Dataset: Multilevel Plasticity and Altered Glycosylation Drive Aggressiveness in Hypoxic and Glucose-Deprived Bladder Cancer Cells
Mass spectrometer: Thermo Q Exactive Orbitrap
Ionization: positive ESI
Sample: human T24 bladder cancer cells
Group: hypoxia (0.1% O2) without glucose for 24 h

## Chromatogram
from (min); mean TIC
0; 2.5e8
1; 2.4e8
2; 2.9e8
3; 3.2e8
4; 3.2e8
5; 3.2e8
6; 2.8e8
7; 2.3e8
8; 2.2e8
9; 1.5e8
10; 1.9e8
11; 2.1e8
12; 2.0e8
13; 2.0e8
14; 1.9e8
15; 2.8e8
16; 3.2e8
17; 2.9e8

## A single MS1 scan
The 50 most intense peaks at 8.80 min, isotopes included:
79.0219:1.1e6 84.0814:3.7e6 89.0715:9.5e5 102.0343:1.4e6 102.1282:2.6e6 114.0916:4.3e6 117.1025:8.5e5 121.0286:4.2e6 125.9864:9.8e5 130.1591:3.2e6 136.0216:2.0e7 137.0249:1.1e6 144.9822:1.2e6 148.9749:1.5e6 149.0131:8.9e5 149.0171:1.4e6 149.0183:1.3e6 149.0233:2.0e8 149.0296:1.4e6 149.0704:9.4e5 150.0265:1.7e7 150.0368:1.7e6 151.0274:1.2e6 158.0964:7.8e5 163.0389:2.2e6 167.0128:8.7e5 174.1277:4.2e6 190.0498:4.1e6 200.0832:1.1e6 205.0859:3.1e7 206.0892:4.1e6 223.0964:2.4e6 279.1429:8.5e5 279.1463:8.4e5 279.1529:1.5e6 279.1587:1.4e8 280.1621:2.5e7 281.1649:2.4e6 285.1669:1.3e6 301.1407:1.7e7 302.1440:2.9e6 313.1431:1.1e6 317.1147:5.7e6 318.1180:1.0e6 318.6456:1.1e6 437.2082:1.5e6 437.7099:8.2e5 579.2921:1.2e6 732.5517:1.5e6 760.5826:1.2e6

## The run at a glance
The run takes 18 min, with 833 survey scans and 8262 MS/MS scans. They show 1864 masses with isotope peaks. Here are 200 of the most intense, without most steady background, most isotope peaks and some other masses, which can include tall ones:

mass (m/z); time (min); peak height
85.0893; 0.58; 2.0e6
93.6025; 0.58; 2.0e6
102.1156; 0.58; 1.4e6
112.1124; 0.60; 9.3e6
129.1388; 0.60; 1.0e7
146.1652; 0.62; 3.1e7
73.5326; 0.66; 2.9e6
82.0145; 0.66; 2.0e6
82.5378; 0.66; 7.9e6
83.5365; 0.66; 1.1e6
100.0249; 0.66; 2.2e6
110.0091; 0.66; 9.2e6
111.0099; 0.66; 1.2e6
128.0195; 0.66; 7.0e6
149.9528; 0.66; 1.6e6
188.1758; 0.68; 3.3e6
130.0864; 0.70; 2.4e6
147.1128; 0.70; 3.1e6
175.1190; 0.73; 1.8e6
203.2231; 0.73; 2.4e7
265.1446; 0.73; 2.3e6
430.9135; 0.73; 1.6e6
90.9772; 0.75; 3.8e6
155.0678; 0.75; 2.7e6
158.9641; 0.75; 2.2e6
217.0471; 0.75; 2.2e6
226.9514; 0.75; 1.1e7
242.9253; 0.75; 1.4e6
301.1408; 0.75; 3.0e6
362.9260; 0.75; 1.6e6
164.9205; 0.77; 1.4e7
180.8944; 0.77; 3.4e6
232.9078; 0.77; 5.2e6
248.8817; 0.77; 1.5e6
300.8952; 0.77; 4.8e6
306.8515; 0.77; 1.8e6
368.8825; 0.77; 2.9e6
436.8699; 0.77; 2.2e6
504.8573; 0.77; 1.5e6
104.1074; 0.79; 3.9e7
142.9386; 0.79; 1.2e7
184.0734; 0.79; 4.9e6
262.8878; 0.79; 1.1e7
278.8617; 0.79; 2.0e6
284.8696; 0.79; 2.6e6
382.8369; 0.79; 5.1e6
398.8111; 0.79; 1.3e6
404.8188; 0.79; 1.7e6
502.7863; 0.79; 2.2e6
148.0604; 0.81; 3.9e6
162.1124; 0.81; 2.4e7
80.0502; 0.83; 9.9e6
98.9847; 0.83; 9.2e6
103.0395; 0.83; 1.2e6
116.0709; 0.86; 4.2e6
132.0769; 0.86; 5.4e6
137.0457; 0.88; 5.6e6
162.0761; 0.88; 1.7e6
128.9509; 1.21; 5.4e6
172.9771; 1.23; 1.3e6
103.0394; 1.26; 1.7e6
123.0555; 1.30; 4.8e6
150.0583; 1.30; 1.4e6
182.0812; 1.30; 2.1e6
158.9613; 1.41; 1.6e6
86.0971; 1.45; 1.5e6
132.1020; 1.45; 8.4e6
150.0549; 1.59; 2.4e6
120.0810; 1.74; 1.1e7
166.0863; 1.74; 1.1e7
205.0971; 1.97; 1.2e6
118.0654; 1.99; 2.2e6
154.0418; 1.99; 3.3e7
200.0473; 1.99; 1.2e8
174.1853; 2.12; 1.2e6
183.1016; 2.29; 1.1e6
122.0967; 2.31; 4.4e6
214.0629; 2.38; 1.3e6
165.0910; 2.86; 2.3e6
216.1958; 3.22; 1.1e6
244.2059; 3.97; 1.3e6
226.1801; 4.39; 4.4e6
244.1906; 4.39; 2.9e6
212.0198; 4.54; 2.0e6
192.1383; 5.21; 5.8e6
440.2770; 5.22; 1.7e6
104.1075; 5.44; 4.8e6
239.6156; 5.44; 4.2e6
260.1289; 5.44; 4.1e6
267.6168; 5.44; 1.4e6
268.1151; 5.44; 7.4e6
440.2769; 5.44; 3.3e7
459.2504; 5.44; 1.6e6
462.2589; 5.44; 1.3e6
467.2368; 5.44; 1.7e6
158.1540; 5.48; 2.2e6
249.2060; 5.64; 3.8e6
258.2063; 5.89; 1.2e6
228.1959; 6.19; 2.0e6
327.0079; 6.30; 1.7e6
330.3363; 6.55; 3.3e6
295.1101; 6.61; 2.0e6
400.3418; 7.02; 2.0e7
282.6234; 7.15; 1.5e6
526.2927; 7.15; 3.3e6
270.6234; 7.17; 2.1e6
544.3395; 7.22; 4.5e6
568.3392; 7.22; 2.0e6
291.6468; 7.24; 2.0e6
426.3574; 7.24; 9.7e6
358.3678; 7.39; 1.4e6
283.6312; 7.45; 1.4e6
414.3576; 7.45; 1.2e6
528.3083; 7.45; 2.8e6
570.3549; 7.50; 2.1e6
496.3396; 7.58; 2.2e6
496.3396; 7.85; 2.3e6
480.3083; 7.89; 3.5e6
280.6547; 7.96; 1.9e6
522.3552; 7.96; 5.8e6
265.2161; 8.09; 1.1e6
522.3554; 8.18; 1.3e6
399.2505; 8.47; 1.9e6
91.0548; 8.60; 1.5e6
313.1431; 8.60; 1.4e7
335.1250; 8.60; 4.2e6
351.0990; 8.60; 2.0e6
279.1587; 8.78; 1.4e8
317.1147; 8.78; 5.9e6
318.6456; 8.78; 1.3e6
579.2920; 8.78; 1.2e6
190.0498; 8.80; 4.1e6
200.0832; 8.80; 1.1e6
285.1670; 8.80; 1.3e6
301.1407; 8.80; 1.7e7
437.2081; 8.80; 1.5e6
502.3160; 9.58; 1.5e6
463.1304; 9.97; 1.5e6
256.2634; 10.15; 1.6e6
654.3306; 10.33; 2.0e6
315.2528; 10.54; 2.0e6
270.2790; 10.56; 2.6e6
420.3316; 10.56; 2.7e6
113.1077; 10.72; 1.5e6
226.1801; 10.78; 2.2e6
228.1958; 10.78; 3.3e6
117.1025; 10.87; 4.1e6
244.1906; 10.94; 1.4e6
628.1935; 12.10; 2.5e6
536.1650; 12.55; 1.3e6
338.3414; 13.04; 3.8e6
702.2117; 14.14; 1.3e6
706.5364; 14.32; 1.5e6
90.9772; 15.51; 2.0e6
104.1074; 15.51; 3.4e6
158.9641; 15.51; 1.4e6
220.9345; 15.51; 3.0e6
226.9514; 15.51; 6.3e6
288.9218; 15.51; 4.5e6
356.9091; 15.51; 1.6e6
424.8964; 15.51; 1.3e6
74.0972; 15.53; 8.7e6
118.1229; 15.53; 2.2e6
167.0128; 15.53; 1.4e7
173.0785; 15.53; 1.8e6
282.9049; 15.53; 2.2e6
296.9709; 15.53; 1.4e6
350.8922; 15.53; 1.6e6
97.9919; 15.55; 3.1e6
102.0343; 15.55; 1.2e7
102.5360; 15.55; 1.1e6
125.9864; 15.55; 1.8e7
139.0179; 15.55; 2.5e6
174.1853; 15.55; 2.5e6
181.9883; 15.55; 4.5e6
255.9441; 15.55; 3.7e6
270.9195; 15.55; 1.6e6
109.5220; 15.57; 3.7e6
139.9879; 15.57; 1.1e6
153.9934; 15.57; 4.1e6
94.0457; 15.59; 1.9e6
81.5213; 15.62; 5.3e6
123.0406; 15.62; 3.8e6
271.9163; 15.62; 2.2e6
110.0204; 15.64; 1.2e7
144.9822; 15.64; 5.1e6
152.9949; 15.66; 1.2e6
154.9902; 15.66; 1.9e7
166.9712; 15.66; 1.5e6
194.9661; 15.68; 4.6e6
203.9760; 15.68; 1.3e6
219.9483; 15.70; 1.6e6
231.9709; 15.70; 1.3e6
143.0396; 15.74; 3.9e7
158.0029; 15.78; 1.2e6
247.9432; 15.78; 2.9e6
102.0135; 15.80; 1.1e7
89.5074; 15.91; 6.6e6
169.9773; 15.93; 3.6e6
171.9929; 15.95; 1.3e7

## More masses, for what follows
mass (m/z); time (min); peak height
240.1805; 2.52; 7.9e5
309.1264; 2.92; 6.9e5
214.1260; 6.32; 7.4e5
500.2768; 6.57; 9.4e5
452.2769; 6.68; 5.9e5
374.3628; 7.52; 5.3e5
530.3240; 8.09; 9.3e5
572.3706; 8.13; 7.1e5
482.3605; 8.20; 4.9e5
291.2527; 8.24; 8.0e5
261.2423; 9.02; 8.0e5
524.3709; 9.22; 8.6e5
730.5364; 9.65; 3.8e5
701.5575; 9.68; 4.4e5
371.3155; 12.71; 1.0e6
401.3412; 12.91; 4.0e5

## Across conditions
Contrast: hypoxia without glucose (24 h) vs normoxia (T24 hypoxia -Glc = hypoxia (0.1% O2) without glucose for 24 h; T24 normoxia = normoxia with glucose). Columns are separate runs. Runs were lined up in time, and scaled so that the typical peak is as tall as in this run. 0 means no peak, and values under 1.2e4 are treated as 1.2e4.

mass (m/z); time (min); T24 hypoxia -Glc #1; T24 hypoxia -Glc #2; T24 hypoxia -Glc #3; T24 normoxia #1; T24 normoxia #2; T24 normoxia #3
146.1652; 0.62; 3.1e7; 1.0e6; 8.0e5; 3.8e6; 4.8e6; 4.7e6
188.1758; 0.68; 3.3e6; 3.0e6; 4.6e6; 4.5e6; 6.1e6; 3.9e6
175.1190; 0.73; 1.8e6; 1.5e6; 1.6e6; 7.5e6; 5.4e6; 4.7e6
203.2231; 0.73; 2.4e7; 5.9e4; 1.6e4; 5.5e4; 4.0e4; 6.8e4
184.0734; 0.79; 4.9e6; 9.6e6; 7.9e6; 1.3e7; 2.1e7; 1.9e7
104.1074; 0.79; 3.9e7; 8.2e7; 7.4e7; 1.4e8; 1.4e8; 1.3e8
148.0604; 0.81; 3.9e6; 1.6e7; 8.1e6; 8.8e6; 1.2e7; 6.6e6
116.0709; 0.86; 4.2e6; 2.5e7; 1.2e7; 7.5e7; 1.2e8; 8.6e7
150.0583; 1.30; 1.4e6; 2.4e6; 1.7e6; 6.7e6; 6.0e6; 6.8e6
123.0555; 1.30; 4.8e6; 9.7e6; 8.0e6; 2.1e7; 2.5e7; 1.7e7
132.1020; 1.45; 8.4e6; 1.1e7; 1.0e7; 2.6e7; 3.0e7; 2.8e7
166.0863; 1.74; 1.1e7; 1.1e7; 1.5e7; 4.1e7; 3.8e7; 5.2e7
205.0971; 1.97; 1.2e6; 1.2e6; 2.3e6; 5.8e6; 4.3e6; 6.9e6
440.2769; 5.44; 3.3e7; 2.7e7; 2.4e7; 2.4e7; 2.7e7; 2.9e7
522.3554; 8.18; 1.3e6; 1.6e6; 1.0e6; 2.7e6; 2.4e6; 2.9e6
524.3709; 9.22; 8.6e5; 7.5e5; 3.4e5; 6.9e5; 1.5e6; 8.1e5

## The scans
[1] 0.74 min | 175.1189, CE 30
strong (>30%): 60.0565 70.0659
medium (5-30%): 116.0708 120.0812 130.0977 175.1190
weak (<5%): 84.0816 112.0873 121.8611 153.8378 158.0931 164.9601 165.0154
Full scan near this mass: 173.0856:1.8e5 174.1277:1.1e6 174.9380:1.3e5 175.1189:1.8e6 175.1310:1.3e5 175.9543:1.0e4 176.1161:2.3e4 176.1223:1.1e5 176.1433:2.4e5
[M+H]+ of Arginine (C6H14N4O2); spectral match. N=C(N)NCCCC(N)C(=O)O. Compound class: Organic acids and derivatives > Carboxylic acids and derivatives.
Peaks:
  175.1190: C6H15N4O2+ precursor
  158.0931: C6H12N3O2+ loss of NH3
  130.0977: C5H12N3O+ loss of CH3NO
  116.0708: C5H10NO2+ (piece *CCCC(N)C(=O)O)
  112.0873: C5H10N3+ loss of CH5NO2
  70.0659: C4H8N+

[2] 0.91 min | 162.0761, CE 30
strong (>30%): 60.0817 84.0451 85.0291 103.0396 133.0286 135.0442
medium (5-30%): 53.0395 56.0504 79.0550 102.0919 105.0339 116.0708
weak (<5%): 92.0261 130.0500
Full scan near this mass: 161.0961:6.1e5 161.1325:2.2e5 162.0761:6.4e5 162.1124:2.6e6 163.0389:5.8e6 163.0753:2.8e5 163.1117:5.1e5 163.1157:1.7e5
Tentatively Glutamic acid gamma methyl ester, COC(=O)CCC(N)C(=O)O (C6H11NO4, [M+H]+). (p = 0.63) Class: Carboxylic acids and derivatives. The spectrum may be mixed.
Chance of each structure for C6H11NO4 [M+H]+:
  Glutamic acid gamma methyl ester, COC(=O)CCC(N)C(=O)O 63%
  methyl glutamate, COC(=O)C(N)CCC(=O)O 3%
  something else 34%
Peaks:
  130.0500: C5H8NO3+ loss of CH4O
  116.0708: C5H10NO2+ loss of CH2O2
  103.0396: C4H7O3+ loss of C2H5NO
  85.0291: C4H5O2+ loss of C2H7NO2
  84.0451: C4H6NO+ loss of C2H6O3
  60.0817: C3H10N+
  56.0504: C3H6N+
  53.0395: C4H5+

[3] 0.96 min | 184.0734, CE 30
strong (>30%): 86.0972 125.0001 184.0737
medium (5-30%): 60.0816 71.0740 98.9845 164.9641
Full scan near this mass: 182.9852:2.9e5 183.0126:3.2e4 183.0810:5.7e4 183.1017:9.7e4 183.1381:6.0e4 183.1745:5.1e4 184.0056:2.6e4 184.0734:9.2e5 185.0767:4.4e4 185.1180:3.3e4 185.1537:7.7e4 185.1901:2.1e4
Phosphocholine, C5H15NO4P, [M]+, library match (level 2). SMILES [N+](C)(C)(C)CCOP(=O)(O)O. Compound class: Organonitrogen compounds.
Peaks:
  184.0737: C5H15NO4P+ precursor
  125.0001: C2H6O4P+ loss of C3H9N
  98.9845: H4O4P+ loss of C5H11N
  86.0972: C5H12N+ loss of H3PO4
  60.0816: C3H10N+ protonated trimethylamine

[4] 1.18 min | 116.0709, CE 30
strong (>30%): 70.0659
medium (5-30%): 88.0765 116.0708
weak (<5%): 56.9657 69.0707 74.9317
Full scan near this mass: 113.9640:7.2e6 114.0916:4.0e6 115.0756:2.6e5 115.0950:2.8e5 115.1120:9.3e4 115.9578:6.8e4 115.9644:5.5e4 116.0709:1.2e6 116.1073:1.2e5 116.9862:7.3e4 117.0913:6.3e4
C5H9NO2, seen as [M+H]+; assigned to Proline, O=C(O)C1CCCN1. (p = 0.90). Class: Carboxylic acids and derivatives.
Chance of each structure for C5H9NO2 [M+H]+:
  Proline, O=C(O)C1CCCN1 90%
  something else 10%
Peaks:
  116.0708: C5H10NO2+ precursor
  88.0765: C4H10NO+ loss of CO
  70.0659: C4H8N+ pyrrolinium (proline/pyrrolidine immonium)

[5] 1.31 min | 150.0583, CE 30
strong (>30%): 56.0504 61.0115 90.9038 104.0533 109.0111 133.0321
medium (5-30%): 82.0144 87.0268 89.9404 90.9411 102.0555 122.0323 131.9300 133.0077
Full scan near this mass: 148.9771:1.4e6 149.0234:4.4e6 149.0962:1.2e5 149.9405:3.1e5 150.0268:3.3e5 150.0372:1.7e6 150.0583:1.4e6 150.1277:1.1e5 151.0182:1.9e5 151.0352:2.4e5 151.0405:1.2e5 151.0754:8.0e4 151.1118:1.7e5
[M+H]+ of C5H11NO2S, probably Methionine, CSCCC(N)C(=O)O. (p = 0.80) Class: Carboxylic acids and derivatives. The spectrum may be mixed.
Chance of each structure for C5H11NO2S [M+H]+:
  Methionine, CSCCC(N)C(=O)O 80%
  something else 20%
Peaks:
  133.0321: C5H9O2S+ loss of NH3
  104.0533: C4H10NS+ loss of CH2O2
  102.0555: C4H8NO2+ loss of CH4S
  87.0268: C4H7S+ loss of CH5NO2
  61.0115: C2H5S+ loss of C3H7NO2
  56.0504: C3H6N+ loss of C2H6O2S

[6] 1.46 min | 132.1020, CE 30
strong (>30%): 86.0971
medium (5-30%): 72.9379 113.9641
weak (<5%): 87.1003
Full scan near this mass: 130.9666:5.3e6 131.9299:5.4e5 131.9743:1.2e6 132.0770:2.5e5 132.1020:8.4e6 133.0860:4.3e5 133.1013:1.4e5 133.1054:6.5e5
[M+H]+ of C6H13NO2; a weak lead is Isoleucine, CCC(C)C(N)C(=O)O or something close to it. (p = 0.61). Class: Carboxylic acids and derivatives.
Peaks:
  86.0971: C5H12N+ loss of CH2O2

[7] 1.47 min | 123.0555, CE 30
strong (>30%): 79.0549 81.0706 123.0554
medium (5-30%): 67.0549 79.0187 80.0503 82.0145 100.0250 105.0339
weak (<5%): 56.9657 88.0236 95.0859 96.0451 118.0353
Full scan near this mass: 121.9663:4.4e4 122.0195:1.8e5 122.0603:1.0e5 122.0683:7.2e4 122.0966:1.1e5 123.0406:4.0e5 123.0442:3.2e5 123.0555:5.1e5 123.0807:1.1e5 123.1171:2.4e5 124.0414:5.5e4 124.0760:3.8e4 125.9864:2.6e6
[M+H]+ of C6H6N2O, probably Nicotinamide, NC(=O)c1cccnc1. The spectrum may be mixed.

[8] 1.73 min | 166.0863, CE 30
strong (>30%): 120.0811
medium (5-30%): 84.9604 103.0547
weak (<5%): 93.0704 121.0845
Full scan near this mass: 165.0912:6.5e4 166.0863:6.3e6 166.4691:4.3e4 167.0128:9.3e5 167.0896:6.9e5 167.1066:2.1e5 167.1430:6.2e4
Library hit: Phenylalanine; C9H11NO2; [M+H]+; c1ccccc1CC(N)C(=O)O. Compound class: Organic acids and derivatives / Carboxylic acids and derivatives.
Peaks:
  120.0811: C8H10N+ loss of CH2O2
  103.0547: C8H7+ loss of CH5NO2
  93.0704: C7H9+ loss of C2H3NO2

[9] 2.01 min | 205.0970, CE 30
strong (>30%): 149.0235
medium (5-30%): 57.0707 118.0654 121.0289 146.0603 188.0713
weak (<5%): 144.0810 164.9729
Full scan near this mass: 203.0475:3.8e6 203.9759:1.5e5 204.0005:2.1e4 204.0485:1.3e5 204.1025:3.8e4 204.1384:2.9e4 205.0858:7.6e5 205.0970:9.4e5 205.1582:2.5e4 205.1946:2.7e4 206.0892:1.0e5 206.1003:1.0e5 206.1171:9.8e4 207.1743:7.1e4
Tentatively Tryptophan, NC(Cc1c[nH]c2ccccc12)C(=O)O (C11H12N2O2, [M+H]+). Some main peaks are unassigned, so the spectrum may be mixed.

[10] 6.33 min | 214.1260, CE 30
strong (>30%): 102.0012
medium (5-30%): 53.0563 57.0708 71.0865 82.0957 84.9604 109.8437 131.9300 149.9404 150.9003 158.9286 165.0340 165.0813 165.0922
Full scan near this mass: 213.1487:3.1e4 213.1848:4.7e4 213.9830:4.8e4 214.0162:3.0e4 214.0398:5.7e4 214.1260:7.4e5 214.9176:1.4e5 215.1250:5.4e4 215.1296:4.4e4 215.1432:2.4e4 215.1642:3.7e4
C11H19NOS, seen as [M+H]+; assigned to Octhilinone, CCCCCCCCn1sccc1=O. A better scan would help confirm this. (p = 0.90).
Chance of each structure for C11H19NOS [M+H]+:
  Octhilinone, CCCCCCCCn1sccc1=O 90%
  something else 10%
Peaks:
  102.0012: C3H4NOS+
  71.0865: C5H11+ (piece *CCCCC)
  57.0708: C4H9+ (piece *CCCC)

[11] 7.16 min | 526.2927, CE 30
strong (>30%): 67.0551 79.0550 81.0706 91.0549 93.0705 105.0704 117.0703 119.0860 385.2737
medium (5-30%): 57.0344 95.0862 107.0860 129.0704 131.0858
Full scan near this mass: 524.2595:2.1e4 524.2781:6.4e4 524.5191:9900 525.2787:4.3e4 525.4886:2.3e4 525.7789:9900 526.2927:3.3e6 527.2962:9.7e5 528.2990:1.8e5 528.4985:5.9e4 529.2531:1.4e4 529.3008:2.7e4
lysophosphatidylethanolamine; LPE 22:6; C27H44NO7P; [M+H]+.
Peaks:
  131.0858: C10H11+
  129.0704: C10H9+
  119.0860: C9H11+
  117.0703: C9H9+
  107.0860: C8H11+
  105.0704: C8H9+
  95.0862: C7H11+
  93.0705: C7H9+
  91.0549: C7H7+
  81.0706: C6H9+
  79.0550: C6H7+
  67.0551: C5H7+
  57.0344: C3H5O+

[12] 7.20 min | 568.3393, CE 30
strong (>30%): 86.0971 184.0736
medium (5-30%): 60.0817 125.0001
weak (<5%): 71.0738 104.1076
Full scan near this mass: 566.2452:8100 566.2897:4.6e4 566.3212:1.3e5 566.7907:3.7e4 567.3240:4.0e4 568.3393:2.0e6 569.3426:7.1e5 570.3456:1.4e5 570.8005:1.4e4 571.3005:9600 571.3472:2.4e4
Lipid: LPC 22:6 (C30H50NO7P, [M+H]+). Double-bond position and branching are not determined.
Peaks:
  184.0736: C5H15NO4P+
  125.0001: C2H6O4P+
  104.1076: C5H14NO+
  86.0971: C5H12N+
  60.0817: C3H10N+

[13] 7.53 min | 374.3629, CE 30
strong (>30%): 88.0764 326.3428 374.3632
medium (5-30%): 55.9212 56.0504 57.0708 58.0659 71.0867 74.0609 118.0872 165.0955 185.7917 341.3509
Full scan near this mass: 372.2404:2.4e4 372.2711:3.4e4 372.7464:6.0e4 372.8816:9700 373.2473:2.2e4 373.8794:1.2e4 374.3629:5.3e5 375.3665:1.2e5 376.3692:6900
[M+H]+ of C22H47NO3; a weak lead is N,N-bis(2-hydroxyethyl)octadecan-1-amine oxide, CCCCCCCCCCCCCCCCCC[N+]([O-])(CCO)CCO or something close to it. (p = 0.56). Class: Organonitrogen compounds.
Peaks:
  374.3632: C22H48NO3+ precursor
  326.3428: C21H44NO+ loss of CH4O2
  118.0872: C5H12NO2+
  88.0764: C4H10NO+
  74.0609: C3H8NO+
  71.0867: C5H11+
  58.0659: C3H8N+
  57.0708: C4H9+
  56.0504: C3H6N+

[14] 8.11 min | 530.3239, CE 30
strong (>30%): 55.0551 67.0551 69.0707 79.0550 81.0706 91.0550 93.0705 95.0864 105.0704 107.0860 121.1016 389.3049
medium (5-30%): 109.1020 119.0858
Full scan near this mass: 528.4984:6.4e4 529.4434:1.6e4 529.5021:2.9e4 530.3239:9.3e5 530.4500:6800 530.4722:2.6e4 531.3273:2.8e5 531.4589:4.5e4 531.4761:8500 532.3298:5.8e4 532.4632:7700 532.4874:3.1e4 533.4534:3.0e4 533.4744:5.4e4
Fragments are those of a lysophosphatidylethanolamine. Mass fits LPE 22:4, C27H48NO7P, as [M+H]+.
Peaks:
  121.1016: C9H13+
  119.0858: C9H11+
  109.1020: C8H13+
  107.0860: C8H11+
  105.0704: C8H9+
  95.0864: C7H11+
  93.0705: C7H9+
  91.0550: C7H7+
  81.0706: C6H9+
  79.0550: C6H7+
  69.0707: C5H9+
  67.0551: C5H7+
  55.0551: C4H7+

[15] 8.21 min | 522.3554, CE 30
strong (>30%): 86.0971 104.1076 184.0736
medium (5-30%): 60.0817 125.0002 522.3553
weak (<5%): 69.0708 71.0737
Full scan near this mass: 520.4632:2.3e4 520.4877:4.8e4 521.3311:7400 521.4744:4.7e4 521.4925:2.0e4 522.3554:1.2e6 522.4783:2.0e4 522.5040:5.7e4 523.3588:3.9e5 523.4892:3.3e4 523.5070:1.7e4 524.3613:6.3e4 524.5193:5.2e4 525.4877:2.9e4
lysophosphatidylcholine; LPC 18:1; C26H52NO7P; [M+H]+.
Peaks:
  522.3553: C26H53NO7P+ precursor
  184.0736: C5H15NO4P+
  125.0002: C2H6O4P+
  104.1076: C5H14NO+
  86.0971: C5H12N+
  60.0817: C3H10N+

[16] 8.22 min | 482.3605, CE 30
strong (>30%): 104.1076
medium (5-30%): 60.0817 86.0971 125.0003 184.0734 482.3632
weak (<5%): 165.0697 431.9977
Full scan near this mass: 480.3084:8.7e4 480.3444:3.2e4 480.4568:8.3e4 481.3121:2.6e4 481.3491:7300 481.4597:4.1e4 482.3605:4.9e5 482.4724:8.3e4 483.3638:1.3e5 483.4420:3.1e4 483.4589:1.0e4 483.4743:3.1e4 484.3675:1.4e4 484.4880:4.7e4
LPC O-16:0, C24H52NO6P, [M+H]+ (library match). The spectrum gives chain length, not branching or attachment site. Belongs to ether lysophosphatidylcholine.
Peaks:
  482.3632: C24H53NO6P+ precursor
  184.0734: C5H15NO4P+
  125.0003: C2H6O4P+
  104.1076: C5H14NO+
  86.0971: C5H12N+
  60.0817: C3H10N+

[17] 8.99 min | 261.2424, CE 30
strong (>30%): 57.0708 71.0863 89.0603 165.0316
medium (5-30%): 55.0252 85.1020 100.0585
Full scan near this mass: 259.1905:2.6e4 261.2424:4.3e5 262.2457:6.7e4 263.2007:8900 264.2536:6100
Likely 2-(2-undecoxyethoxy)ethanol, CCCCCCCCCCCOCCOCCO or a close isomer (C15H32O3, [M+H]+). (p = 0.73). Class: Organooxygen compounds.
Peaks:
  85.1020: C6H13+
  71.0863: C5H11+
  57.0708: C4H9+

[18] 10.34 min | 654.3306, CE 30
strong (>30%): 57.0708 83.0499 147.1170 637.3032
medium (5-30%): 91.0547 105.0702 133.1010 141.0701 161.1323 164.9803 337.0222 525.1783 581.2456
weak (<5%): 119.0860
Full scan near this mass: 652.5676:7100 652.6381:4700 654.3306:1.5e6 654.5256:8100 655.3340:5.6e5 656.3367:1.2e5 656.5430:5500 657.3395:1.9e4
Tentatively CC(C)(C)c1ccc(OP2(=O)OCC3(CO2)COP(=O)(Oc2ccc(C(C)(C)C)cc2C(C)(C)C)OC3)c(C(C)(C)C)c1 (C33H50O8P2, [M+NH4]+). (p = 0.53).
Chance of each structure for C33H50O8P2 [M+NH4]+:
  CC(C)(C)c1ccc(OP2(=O)OCC3(CO2)COP(=O)(Oc2ccc(C(C)(C)C)cc2C(C)(C)C)OC3)c(C(C)(C)C)c1 53%
  something else 47%
Peaks:
  581.2456: C29H43O8P2+ loss of C4H11N
  161.1323: C12H17+
  147.1170: C11H15+
  141.0701: C11H9+
  133.1010: C10H13+
  119.0860: C9H11+
  105.0702: C8H9+
  91.0547: C7H7+
  83.0499: C5H7O+
  57.0708: C4H9+

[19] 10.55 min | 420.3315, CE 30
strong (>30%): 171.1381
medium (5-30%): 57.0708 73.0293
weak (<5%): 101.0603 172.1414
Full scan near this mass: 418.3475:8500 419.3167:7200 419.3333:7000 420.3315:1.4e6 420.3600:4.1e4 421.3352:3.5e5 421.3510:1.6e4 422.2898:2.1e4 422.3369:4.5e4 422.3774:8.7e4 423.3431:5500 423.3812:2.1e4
[M+NH4]+ of C22H42O6, probably Triethylene glycol bis(2-ethylhexanoate), CCCCC(CC)C(=O)OCCOCCOCCOC(=O)C(CC)CCCC. (p = 0.86).
Chance of each structure for C22H42O6 [M+NH4]+:
  Triethylene glycol bis(2-ethylhexanoate), CCCCC(CC)C(=O)OCCOCCOCCOC(=O)C(CC)CCCC 86%
  something else 14%
Peaks:
  171.1381: C10H19O2+ (piece *CCOC(=O)C(CC)CCCC)
  73.0293: C3H5O2+
  57.0708: C4H9+ (piece *CCCC)

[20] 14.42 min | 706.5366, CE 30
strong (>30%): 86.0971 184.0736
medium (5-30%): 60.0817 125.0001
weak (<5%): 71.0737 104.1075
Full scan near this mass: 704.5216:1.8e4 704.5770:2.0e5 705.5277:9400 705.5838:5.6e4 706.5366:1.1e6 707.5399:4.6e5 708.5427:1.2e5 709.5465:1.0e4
Fragments are those of a phosphatidylcholine. Mass fits PC 30:0, C38H76NO8P, as [M+H]+. Only the total of carbons and double bonds is known.
Peaks:
  184.0736: C5H15NO4P+
  125.0001: C2H6O4P+
  86.0971: C5H12N+
  60.0817: C3H10N+

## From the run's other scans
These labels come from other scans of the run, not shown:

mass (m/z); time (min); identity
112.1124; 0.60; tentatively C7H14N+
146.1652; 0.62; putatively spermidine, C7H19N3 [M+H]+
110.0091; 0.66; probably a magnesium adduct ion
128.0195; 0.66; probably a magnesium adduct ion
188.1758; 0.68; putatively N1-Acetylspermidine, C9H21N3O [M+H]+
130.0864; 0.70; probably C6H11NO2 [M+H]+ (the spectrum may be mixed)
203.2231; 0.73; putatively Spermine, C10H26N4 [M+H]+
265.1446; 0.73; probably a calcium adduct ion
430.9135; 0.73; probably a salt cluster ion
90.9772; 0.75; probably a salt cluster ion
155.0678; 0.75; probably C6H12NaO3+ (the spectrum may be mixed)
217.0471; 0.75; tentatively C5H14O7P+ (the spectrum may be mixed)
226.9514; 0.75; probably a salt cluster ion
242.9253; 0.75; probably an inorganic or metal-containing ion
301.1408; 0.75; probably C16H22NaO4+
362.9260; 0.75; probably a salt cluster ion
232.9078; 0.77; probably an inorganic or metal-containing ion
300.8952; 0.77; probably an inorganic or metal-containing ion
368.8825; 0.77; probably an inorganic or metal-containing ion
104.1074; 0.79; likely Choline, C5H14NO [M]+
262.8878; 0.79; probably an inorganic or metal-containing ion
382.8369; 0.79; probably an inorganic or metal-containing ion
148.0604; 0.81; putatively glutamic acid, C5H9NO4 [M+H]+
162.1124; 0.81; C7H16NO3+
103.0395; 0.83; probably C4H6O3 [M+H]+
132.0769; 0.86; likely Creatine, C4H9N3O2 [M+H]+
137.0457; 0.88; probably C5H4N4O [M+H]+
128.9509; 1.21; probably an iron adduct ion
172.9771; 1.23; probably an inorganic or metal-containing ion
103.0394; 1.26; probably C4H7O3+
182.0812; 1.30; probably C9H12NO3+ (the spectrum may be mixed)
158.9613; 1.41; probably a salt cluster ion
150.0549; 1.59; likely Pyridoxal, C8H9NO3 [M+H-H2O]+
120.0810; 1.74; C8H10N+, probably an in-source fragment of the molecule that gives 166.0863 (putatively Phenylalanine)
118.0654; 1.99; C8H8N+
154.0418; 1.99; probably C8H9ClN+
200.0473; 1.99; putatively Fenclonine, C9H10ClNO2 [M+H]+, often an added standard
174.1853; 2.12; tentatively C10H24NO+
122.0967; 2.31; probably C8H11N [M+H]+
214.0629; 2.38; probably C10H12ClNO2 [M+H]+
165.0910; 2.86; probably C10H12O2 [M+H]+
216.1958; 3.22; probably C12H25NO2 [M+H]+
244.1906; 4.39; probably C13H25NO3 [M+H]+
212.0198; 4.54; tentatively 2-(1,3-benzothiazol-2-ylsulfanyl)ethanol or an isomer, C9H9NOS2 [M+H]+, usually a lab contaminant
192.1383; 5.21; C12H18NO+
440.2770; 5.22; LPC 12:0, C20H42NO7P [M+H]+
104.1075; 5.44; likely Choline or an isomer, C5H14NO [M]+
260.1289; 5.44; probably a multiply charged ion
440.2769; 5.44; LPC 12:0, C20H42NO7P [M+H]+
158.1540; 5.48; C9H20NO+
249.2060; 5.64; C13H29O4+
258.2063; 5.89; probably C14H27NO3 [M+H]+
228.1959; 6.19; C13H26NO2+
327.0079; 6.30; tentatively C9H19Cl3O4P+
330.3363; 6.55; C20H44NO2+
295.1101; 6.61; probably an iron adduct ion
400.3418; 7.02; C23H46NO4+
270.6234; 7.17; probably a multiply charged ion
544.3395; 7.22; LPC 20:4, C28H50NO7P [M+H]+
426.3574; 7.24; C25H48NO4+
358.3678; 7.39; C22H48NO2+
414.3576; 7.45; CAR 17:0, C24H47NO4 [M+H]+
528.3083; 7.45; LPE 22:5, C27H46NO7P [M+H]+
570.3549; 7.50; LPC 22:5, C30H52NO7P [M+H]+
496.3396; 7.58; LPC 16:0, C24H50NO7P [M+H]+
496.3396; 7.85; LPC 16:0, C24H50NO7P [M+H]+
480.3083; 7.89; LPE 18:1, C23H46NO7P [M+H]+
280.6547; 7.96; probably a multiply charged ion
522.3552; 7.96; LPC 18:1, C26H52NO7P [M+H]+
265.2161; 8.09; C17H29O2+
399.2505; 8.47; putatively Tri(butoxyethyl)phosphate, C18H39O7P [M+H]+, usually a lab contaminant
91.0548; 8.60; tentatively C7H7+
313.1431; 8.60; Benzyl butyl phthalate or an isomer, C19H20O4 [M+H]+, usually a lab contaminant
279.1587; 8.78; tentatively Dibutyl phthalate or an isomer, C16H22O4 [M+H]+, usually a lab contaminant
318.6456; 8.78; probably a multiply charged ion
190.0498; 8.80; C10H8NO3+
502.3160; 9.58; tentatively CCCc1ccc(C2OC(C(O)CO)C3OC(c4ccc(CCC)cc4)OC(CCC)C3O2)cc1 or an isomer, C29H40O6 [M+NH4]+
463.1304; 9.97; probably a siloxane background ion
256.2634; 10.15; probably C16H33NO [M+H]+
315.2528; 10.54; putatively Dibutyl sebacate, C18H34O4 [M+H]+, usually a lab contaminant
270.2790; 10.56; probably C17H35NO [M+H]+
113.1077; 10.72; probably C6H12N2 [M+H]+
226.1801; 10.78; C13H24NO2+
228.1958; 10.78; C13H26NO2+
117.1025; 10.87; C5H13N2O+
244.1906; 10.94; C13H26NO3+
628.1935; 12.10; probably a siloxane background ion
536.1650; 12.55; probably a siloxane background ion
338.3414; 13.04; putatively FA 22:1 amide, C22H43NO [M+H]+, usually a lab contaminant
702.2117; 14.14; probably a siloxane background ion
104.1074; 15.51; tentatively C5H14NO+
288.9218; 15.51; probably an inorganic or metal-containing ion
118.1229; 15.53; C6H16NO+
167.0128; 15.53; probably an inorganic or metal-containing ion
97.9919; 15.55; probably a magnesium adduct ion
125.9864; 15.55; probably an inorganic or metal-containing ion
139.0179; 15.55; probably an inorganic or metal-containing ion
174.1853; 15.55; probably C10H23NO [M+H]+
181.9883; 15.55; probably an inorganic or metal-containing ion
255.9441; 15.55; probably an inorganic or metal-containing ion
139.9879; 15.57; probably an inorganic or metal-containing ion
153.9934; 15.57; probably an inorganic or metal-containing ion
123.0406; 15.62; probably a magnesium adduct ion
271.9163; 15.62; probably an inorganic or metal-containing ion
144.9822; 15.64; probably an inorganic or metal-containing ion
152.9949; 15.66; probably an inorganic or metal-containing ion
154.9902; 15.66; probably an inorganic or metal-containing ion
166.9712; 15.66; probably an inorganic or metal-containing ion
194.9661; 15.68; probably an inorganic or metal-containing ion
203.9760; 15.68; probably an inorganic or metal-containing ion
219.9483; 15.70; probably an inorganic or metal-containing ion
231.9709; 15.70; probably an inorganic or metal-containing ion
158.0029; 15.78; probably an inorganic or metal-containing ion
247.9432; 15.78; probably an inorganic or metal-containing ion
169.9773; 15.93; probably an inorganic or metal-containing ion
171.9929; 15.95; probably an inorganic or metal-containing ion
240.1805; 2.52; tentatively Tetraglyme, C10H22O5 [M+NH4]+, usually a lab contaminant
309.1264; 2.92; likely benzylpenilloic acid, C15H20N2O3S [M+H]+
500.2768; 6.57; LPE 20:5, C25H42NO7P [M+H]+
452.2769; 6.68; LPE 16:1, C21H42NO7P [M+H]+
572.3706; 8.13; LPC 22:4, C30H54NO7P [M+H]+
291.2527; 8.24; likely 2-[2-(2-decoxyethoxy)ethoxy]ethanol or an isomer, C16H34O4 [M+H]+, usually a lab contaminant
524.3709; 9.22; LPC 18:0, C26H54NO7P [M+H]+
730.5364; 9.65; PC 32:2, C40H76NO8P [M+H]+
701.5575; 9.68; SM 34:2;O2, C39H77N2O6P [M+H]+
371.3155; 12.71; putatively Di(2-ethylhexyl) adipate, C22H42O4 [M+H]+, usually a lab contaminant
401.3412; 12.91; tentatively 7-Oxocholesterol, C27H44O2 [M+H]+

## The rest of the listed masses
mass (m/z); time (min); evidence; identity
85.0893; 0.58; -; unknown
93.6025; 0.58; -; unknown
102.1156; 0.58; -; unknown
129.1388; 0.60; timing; probably [M+H-NH3]+ of the molecule that gives 146.1652 (putatively spermidine)
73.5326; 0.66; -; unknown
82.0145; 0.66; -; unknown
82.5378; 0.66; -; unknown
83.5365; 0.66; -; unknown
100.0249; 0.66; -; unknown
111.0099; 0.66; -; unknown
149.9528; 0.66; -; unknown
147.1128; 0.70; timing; probably [M+NH4]+ of the molecule that gives 130.0864 (C6H11NO2)
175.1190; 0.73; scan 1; putatively Arginine, C6H14N4O2 [M+H]+
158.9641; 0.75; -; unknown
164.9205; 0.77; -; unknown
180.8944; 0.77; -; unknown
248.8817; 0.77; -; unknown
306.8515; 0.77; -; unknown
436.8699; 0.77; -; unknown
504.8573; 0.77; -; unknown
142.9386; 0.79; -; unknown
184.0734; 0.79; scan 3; putatively Phosphocholine, C5H15NO4P [M]+
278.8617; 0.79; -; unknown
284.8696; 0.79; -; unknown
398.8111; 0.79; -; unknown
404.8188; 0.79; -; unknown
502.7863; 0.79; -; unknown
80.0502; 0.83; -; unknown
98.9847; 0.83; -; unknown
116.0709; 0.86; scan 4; Proline, C5H9NO2 [M+H]+
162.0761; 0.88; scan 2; tentatively Glutamic acid gamma methyl ester, C6H11NO4 [M+H]+ (the spectrum may be mixed)
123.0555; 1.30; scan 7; likely Nicotinamide, C6H6N2O [M+H]+ (the spectrum may be mixed)
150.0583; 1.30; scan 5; likely Methionine, C5H11NO2S [M+H]+ (the spectrum may be mixed)
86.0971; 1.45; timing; probably an in-source fragment of the molecule that gives 132.1020 (tentatively Isoleucine or an isomer)
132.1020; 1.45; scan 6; tentatively Isoleucine or an isomer, C6H13NO2 [M+H]+
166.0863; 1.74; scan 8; putatively Phenylalanine, C9H11NO2 [M+H]+
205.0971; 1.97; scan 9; tentatively Tryptophan, C11H12N2O2 [M+H]+ (the spectrum may be mixed)
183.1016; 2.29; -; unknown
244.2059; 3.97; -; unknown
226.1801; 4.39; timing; probably [M+H-H2O]+ of the molecule that gives 244.1906 (C13H25NO3)
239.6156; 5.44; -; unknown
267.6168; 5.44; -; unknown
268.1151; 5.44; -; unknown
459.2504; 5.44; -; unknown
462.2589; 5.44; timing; probably [M+Na]+ of the molecule that gives 440.2769 (LPC 12:0)
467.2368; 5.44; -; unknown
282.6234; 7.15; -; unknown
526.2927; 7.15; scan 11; LPE 22:6, C27H44NO7P [M+H]+
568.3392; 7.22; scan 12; LPC 22:6, C30H50NO7P [M+H]+
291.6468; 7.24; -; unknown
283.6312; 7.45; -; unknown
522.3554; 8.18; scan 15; LPC 18:1, C26H52NO7P [M+H]+
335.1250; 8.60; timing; probably [M+Na]+ of the molecule that gives 313.1431 (Benzyl butyl phthalate or an isomer), usually a lab contaminant
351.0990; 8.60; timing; probably [M+K]+ of the molecule that gives 313.1431 (Benzyl butyl phthalate or an isomer), usually a lab contaminant
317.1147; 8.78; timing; probably [M+K]+ of the molecule that gives 279.1587 (tentatively Dibutyl phthalate or an isomer), usually a lab contaminant
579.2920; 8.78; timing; probably [2M+Na]+ of the molecule that gives 279.1587 (tentatively Dibutyl phthalate or an isomer), usually a lab contaminant
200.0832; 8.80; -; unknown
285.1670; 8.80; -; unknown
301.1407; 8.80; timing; probably [M+Na]+ of the molecule that gives 279.1587 (tentatively Dibutyl phthalate or an isomer), usually a lab contaminant
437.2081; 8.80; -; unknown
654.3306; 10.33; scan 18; tentatively CC(C)(C)c1ccc(OP2(=O)OCC3(CO2)COP(=O)(Oc2ccc(C(C)(C)C)cc2C(C)(C)C)OC3)c(C(C)(C)C)c1, C33H50O8P2 [M+NH4]+, usually a lab contaminant
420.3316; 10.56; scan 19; likely Triethylene glycol bis(2-ethylhexanoate), C22H42O6 [M+NH4]+, usually a lab contaminant
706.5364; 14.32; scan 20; PC 30:0, C38H76NO8P [M+H]+
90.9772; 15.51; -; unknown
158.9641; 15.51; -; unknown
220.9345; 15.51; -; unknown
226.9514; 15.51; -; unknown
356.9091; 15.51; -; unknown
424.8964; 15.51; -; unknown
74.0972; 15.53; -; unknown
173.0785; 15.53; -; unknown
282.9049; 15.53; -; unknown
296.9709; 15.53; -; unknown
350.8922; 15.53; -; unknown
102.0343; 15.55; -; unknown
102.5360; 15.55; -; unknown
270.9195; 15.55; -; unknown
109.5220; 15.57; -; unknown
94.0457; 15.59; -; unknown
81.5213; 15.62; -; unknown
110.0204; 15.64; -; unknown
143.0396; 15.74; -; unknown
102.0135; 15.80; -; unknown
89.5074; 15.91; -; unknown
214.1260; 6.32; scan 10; likely Octhilinone, C11H19NOS [M+H]+, usually a lab contaminant
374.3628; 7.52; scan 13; tentatively N,N-bis(2-hydroxyethyl)octadecan-1-amine oxide or an isomer, C22H47NO3 [M+H]+, usually a lab contaminant
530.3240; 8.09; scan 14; LPE 22:4, C27H48NO7P [M+H]+
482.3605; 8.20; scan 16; putatively LPC O-16:0, C24H52NO6P [M+H]+
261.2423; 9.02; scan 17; likely 2-(2-undecoxyethoxy)ethanol or an isomer, C15H32O3 [M+H]+, usually a lab contaminant

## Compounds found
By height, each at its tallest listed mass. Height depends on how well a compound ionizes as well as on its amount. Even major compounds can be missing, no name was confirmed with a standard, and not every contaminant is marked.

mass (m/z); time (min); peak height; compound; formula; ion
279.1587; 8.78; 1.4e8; tentatively Dibutyl phthalate or an isomer, usually a lab contaminant; C16H22O4; [M+H]+
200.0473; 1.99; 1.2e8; putatively Fenclonine, often an added standard; C9H10ClNO2; [M+H]+
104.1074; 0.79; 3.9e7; likely Choline; C5H14NO; [M]+
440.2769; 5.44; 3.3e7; LPC 12:0; C20H42NO7P; [M+H]+
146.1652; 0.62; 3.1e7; putatively spermidine; C7H19N3; [M+H]+
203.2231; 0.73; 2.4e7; putatively Spermine; C10H26N4; [M+H]+
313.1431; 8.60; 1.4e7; Benzyl butyl phthalate or an isomer, usually a lab contaminant; C19H20O4; [M+H]+
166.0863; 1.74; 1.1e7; putatively Phenylalanine; C9H11NO2; [M+H]+
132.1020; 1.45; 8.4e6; tentatively Isoleucine or an isomer; C6H13NO2; [M+H]+
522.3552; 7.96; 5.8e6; LPC 18:1; C26H52NO7P; [M+H]+
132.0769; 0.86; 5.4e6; likely Creatine; C4H9N3O2; [M+H]+
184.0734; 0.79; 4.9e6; putatively Phosphocholine; C5H15NO4P; [M]+
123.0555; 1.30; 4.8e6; likely Nicotinamide (the spectrum may be mixed); C6H6N2O; [M+H]+
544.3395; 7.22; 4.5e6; LPC 20:4; C28H50NO7P; [M+H]+
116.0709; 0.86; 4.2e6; Proline; C5H9NO2; [M+H]+
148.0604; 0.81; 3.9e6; putatively glutamic acid; C5H9NO4; [M+H]+
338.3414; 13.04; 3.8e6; putatively FA 22:1 amide, usually a lab contaminant; C22H43NO; [M+H]+
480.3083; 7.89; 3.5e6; LPE 18:1; C23H46NO7P; [M+H]+
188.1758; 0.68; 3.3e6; putatively N1-Acetylspermidine; C9H21N3O; [M+H]+
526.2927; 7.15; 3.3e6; LPE 22:6; C27H44NO7P; [M+H]+
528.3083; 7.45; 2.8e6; LPE 22:5; C27H46NO7P; [M+H]+
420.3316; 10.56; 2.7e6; likely Triethylene glycol bis(2-ethylhexanoate), usually a lab contaminant; C22H42O6; [M+NH4]+
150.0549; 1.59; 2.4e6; likely Pyridoxal; C8H9NO3; [M+H-H2O]+
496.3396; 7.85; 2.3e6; LPC 16:0; C24H50NO7P; [M+H]+
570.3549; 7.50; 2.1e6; LPC 22:5; C30H52NO7P; [M+H]+
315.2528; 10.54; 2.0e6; putatively Dibutyl sebacate, usually a lab contaminant; C18H34O4; [M+H]+
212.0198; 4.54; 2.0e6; tentatively 2-(1,3-benzothiazol-2-ylsulfanyl)ethanol or an isomer, usually a lab contaminant; C9H9NOS2; [M+H]+
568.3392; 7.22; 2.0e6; LPC 22:6; C30H50NO7P; [M+H]+
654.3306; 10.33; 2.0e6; tentatively CC(C)(C)c1ccc(OP2(=O)OCC3(CO2)COP(=O)(Oc2ccc(C(C)(C)C)cc2C(C)(C)C)OC3)c(C(C)(C)C)c1, usually a lab contaminant; C33H50O8P2; [M+NH4]+
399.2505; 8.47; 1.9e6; putatively Tri(butoxyethyl)phosphate, usually a lab contaminant; C18H39O7P; [M+H]+
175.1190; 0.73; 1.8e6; putatively Arginine; C6H14N4O2; [M+H]+
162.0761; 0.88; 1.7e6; tentatively Glutamic acid gamma methyl ester (the spectrum may be mixed); C6H11NO4; [M+H]+
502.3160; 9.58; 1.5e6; tentatively CCCc1ccc(C2OC(C(O)CO)C3OC(c4ccc(CCC)cc4)OC(CCC)C3O2)cc1 or an isomer; C29H40O6; [M+NH4]+
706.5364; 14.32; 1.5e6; PC 30:0; C38H76NO8P; [M+H]+
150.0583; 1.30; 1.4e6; likely Methionine (the spectrum may be mixed); C5H11NO2S; [M+H]+
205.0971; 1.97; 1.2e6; tentatively Tryptophan (the spectrum may be mixed); C11H12N2O2; [M+H]+
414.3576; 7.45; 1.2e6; CAR 17:0; C24H47NO4; [M+H]+
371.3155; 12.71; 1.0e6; putatively Di(2-ethylhexyl) adipate, usually a lab contaminant; C22H42O4; [M+H]+
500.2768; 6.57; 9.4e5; LPE 20:5; C25H42NO7P; [M+H]+
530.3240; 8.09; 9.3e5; LPE 22:4; C27H48NO7P; [M+H]+
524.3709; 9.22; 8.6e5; LPC 18:0; C26H54NO7P; [M+H]+
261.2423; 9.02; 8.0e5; likely 2-(2-undecoxyethoxy)ethanol or an isomer, usually a lab contaminant; C15H32O3; [M+H]+
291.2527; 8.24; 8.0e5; likely 2-[2-(2-decoxyethoxy)ethoxy]ethanol or an isomer, usually a lab contaminant; C16H34O4; [M+H]+
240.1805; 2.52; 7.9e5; tentatively Tetraglyme, usually a lab contaminant; C10H22O5; [M+NH4]+
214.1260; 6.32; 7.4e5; likely Octhilinone, usually a lab contaminant; C11H19NOS; [M+H]+
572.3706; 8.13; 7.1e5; LPC 22:4; C30H54NO7P; [M+H]+
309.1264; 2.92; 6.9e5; likely benzylpenilloic acid; C15H20N2O3S; [M+H]+
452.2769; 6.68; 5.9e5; LPE 16:1; C21H42NO7P; [M+H]+
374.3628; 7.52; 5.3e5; tentatively N,N-bis(2-hydroxyethyl)octadecan-1-amine oxide or an isomer, usually a lab contaminant; C22H47NO3; [M+H]+
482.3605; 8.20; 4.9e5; putatively LPC O-16:0; C24H52NO6P; [M+H]+
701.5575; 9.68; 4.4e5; SM 34:2;O2; C39H77N2O6P; [M+H]+
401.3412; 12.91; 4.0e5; tentatively 7-Oxocholesterol; C27H44O2; [M+H]+
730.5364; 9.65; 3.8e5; PC 32:2; C40H76NO8P; [M+H]+

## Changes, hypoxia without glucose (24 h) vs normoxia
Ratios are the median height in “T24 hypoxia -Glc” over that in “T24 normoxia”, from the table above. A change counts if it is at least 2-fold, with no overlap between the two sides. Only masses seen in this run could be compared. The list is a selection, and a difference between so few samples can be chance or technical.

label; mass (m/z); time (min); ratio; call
putatively Spermine, C10H26N4 [M+H]+; 203.2231; 0.73; 1.1; no clear difference
LPC 12:0, C20H42NO7P [M+H]+; 440.2769; 5.44; 1; no clear difference
LPC 18:0, C26H54NO7P [M+H]+; 524.3709; 9.22; 0.93; no clear difference
putatively glutamic acid, C5H9NO4 [M+H]+; 148.0604; 0.81; 0.92; no clear difference
putatively N1-Acetylspermidine, C9H21N3O [M+H]+; 188.1758; 0.68; 0.73; no clear difference
likely Choline, C5H14NO [M]+; 104.1074; 0.79; 0.53; no clear difference
LPC 18:1, C26H52NO7P [M+H]+; 522.3554; 8.18; 0.48; down in T24 hypoxia -Glc
putatively Phosphocholine, C5H15NO4P [M]+; 184.0734; 0.79; 0.42; down in T24 hypoxia -Glc
likely Nicotinamide, C6H6N2O [M+H]+ (the spectrum may be mixed); 123.0555; 1.30; 0.38; down in T24 hypoxia -Glc
tentatively Isoleucine or an isomer, C6H13NO2 [M+H]+; 132.1020; 1.45; 0.36; down in T24 hypoxia -Glc
putatively Arginine, C6H14N4O2 [M+H]+; 175.1190; 0.73; 0.3; down in T24 hypoxia -Glc
putatively Phenylalanine, C9H11NO2 [M+H]+; 166.0863; 1.74; 0.27; down in T24 hypoxia -Glc
likely Methionine, C5H11NO2S [M+H]+ (the spectrum may be mixed); 150.0583; 1.30; 0.254; down in T24 hypoxia -Glc
putatively spermidine, C7H19N3 [M+H]+; 146.1652; 0.62; 0.21; no clear difference
tentatively Tryptophan, C11H12N2O2 [M+H]+ (the spectrum may be mixed); 205.0971; 1.97; 0.21; down in T24 hypoxia -Glc
Proline, C5H9NO2 [M+H]+; 116.0709; 0.86; 0.14; down in T24 hypoxia -Glc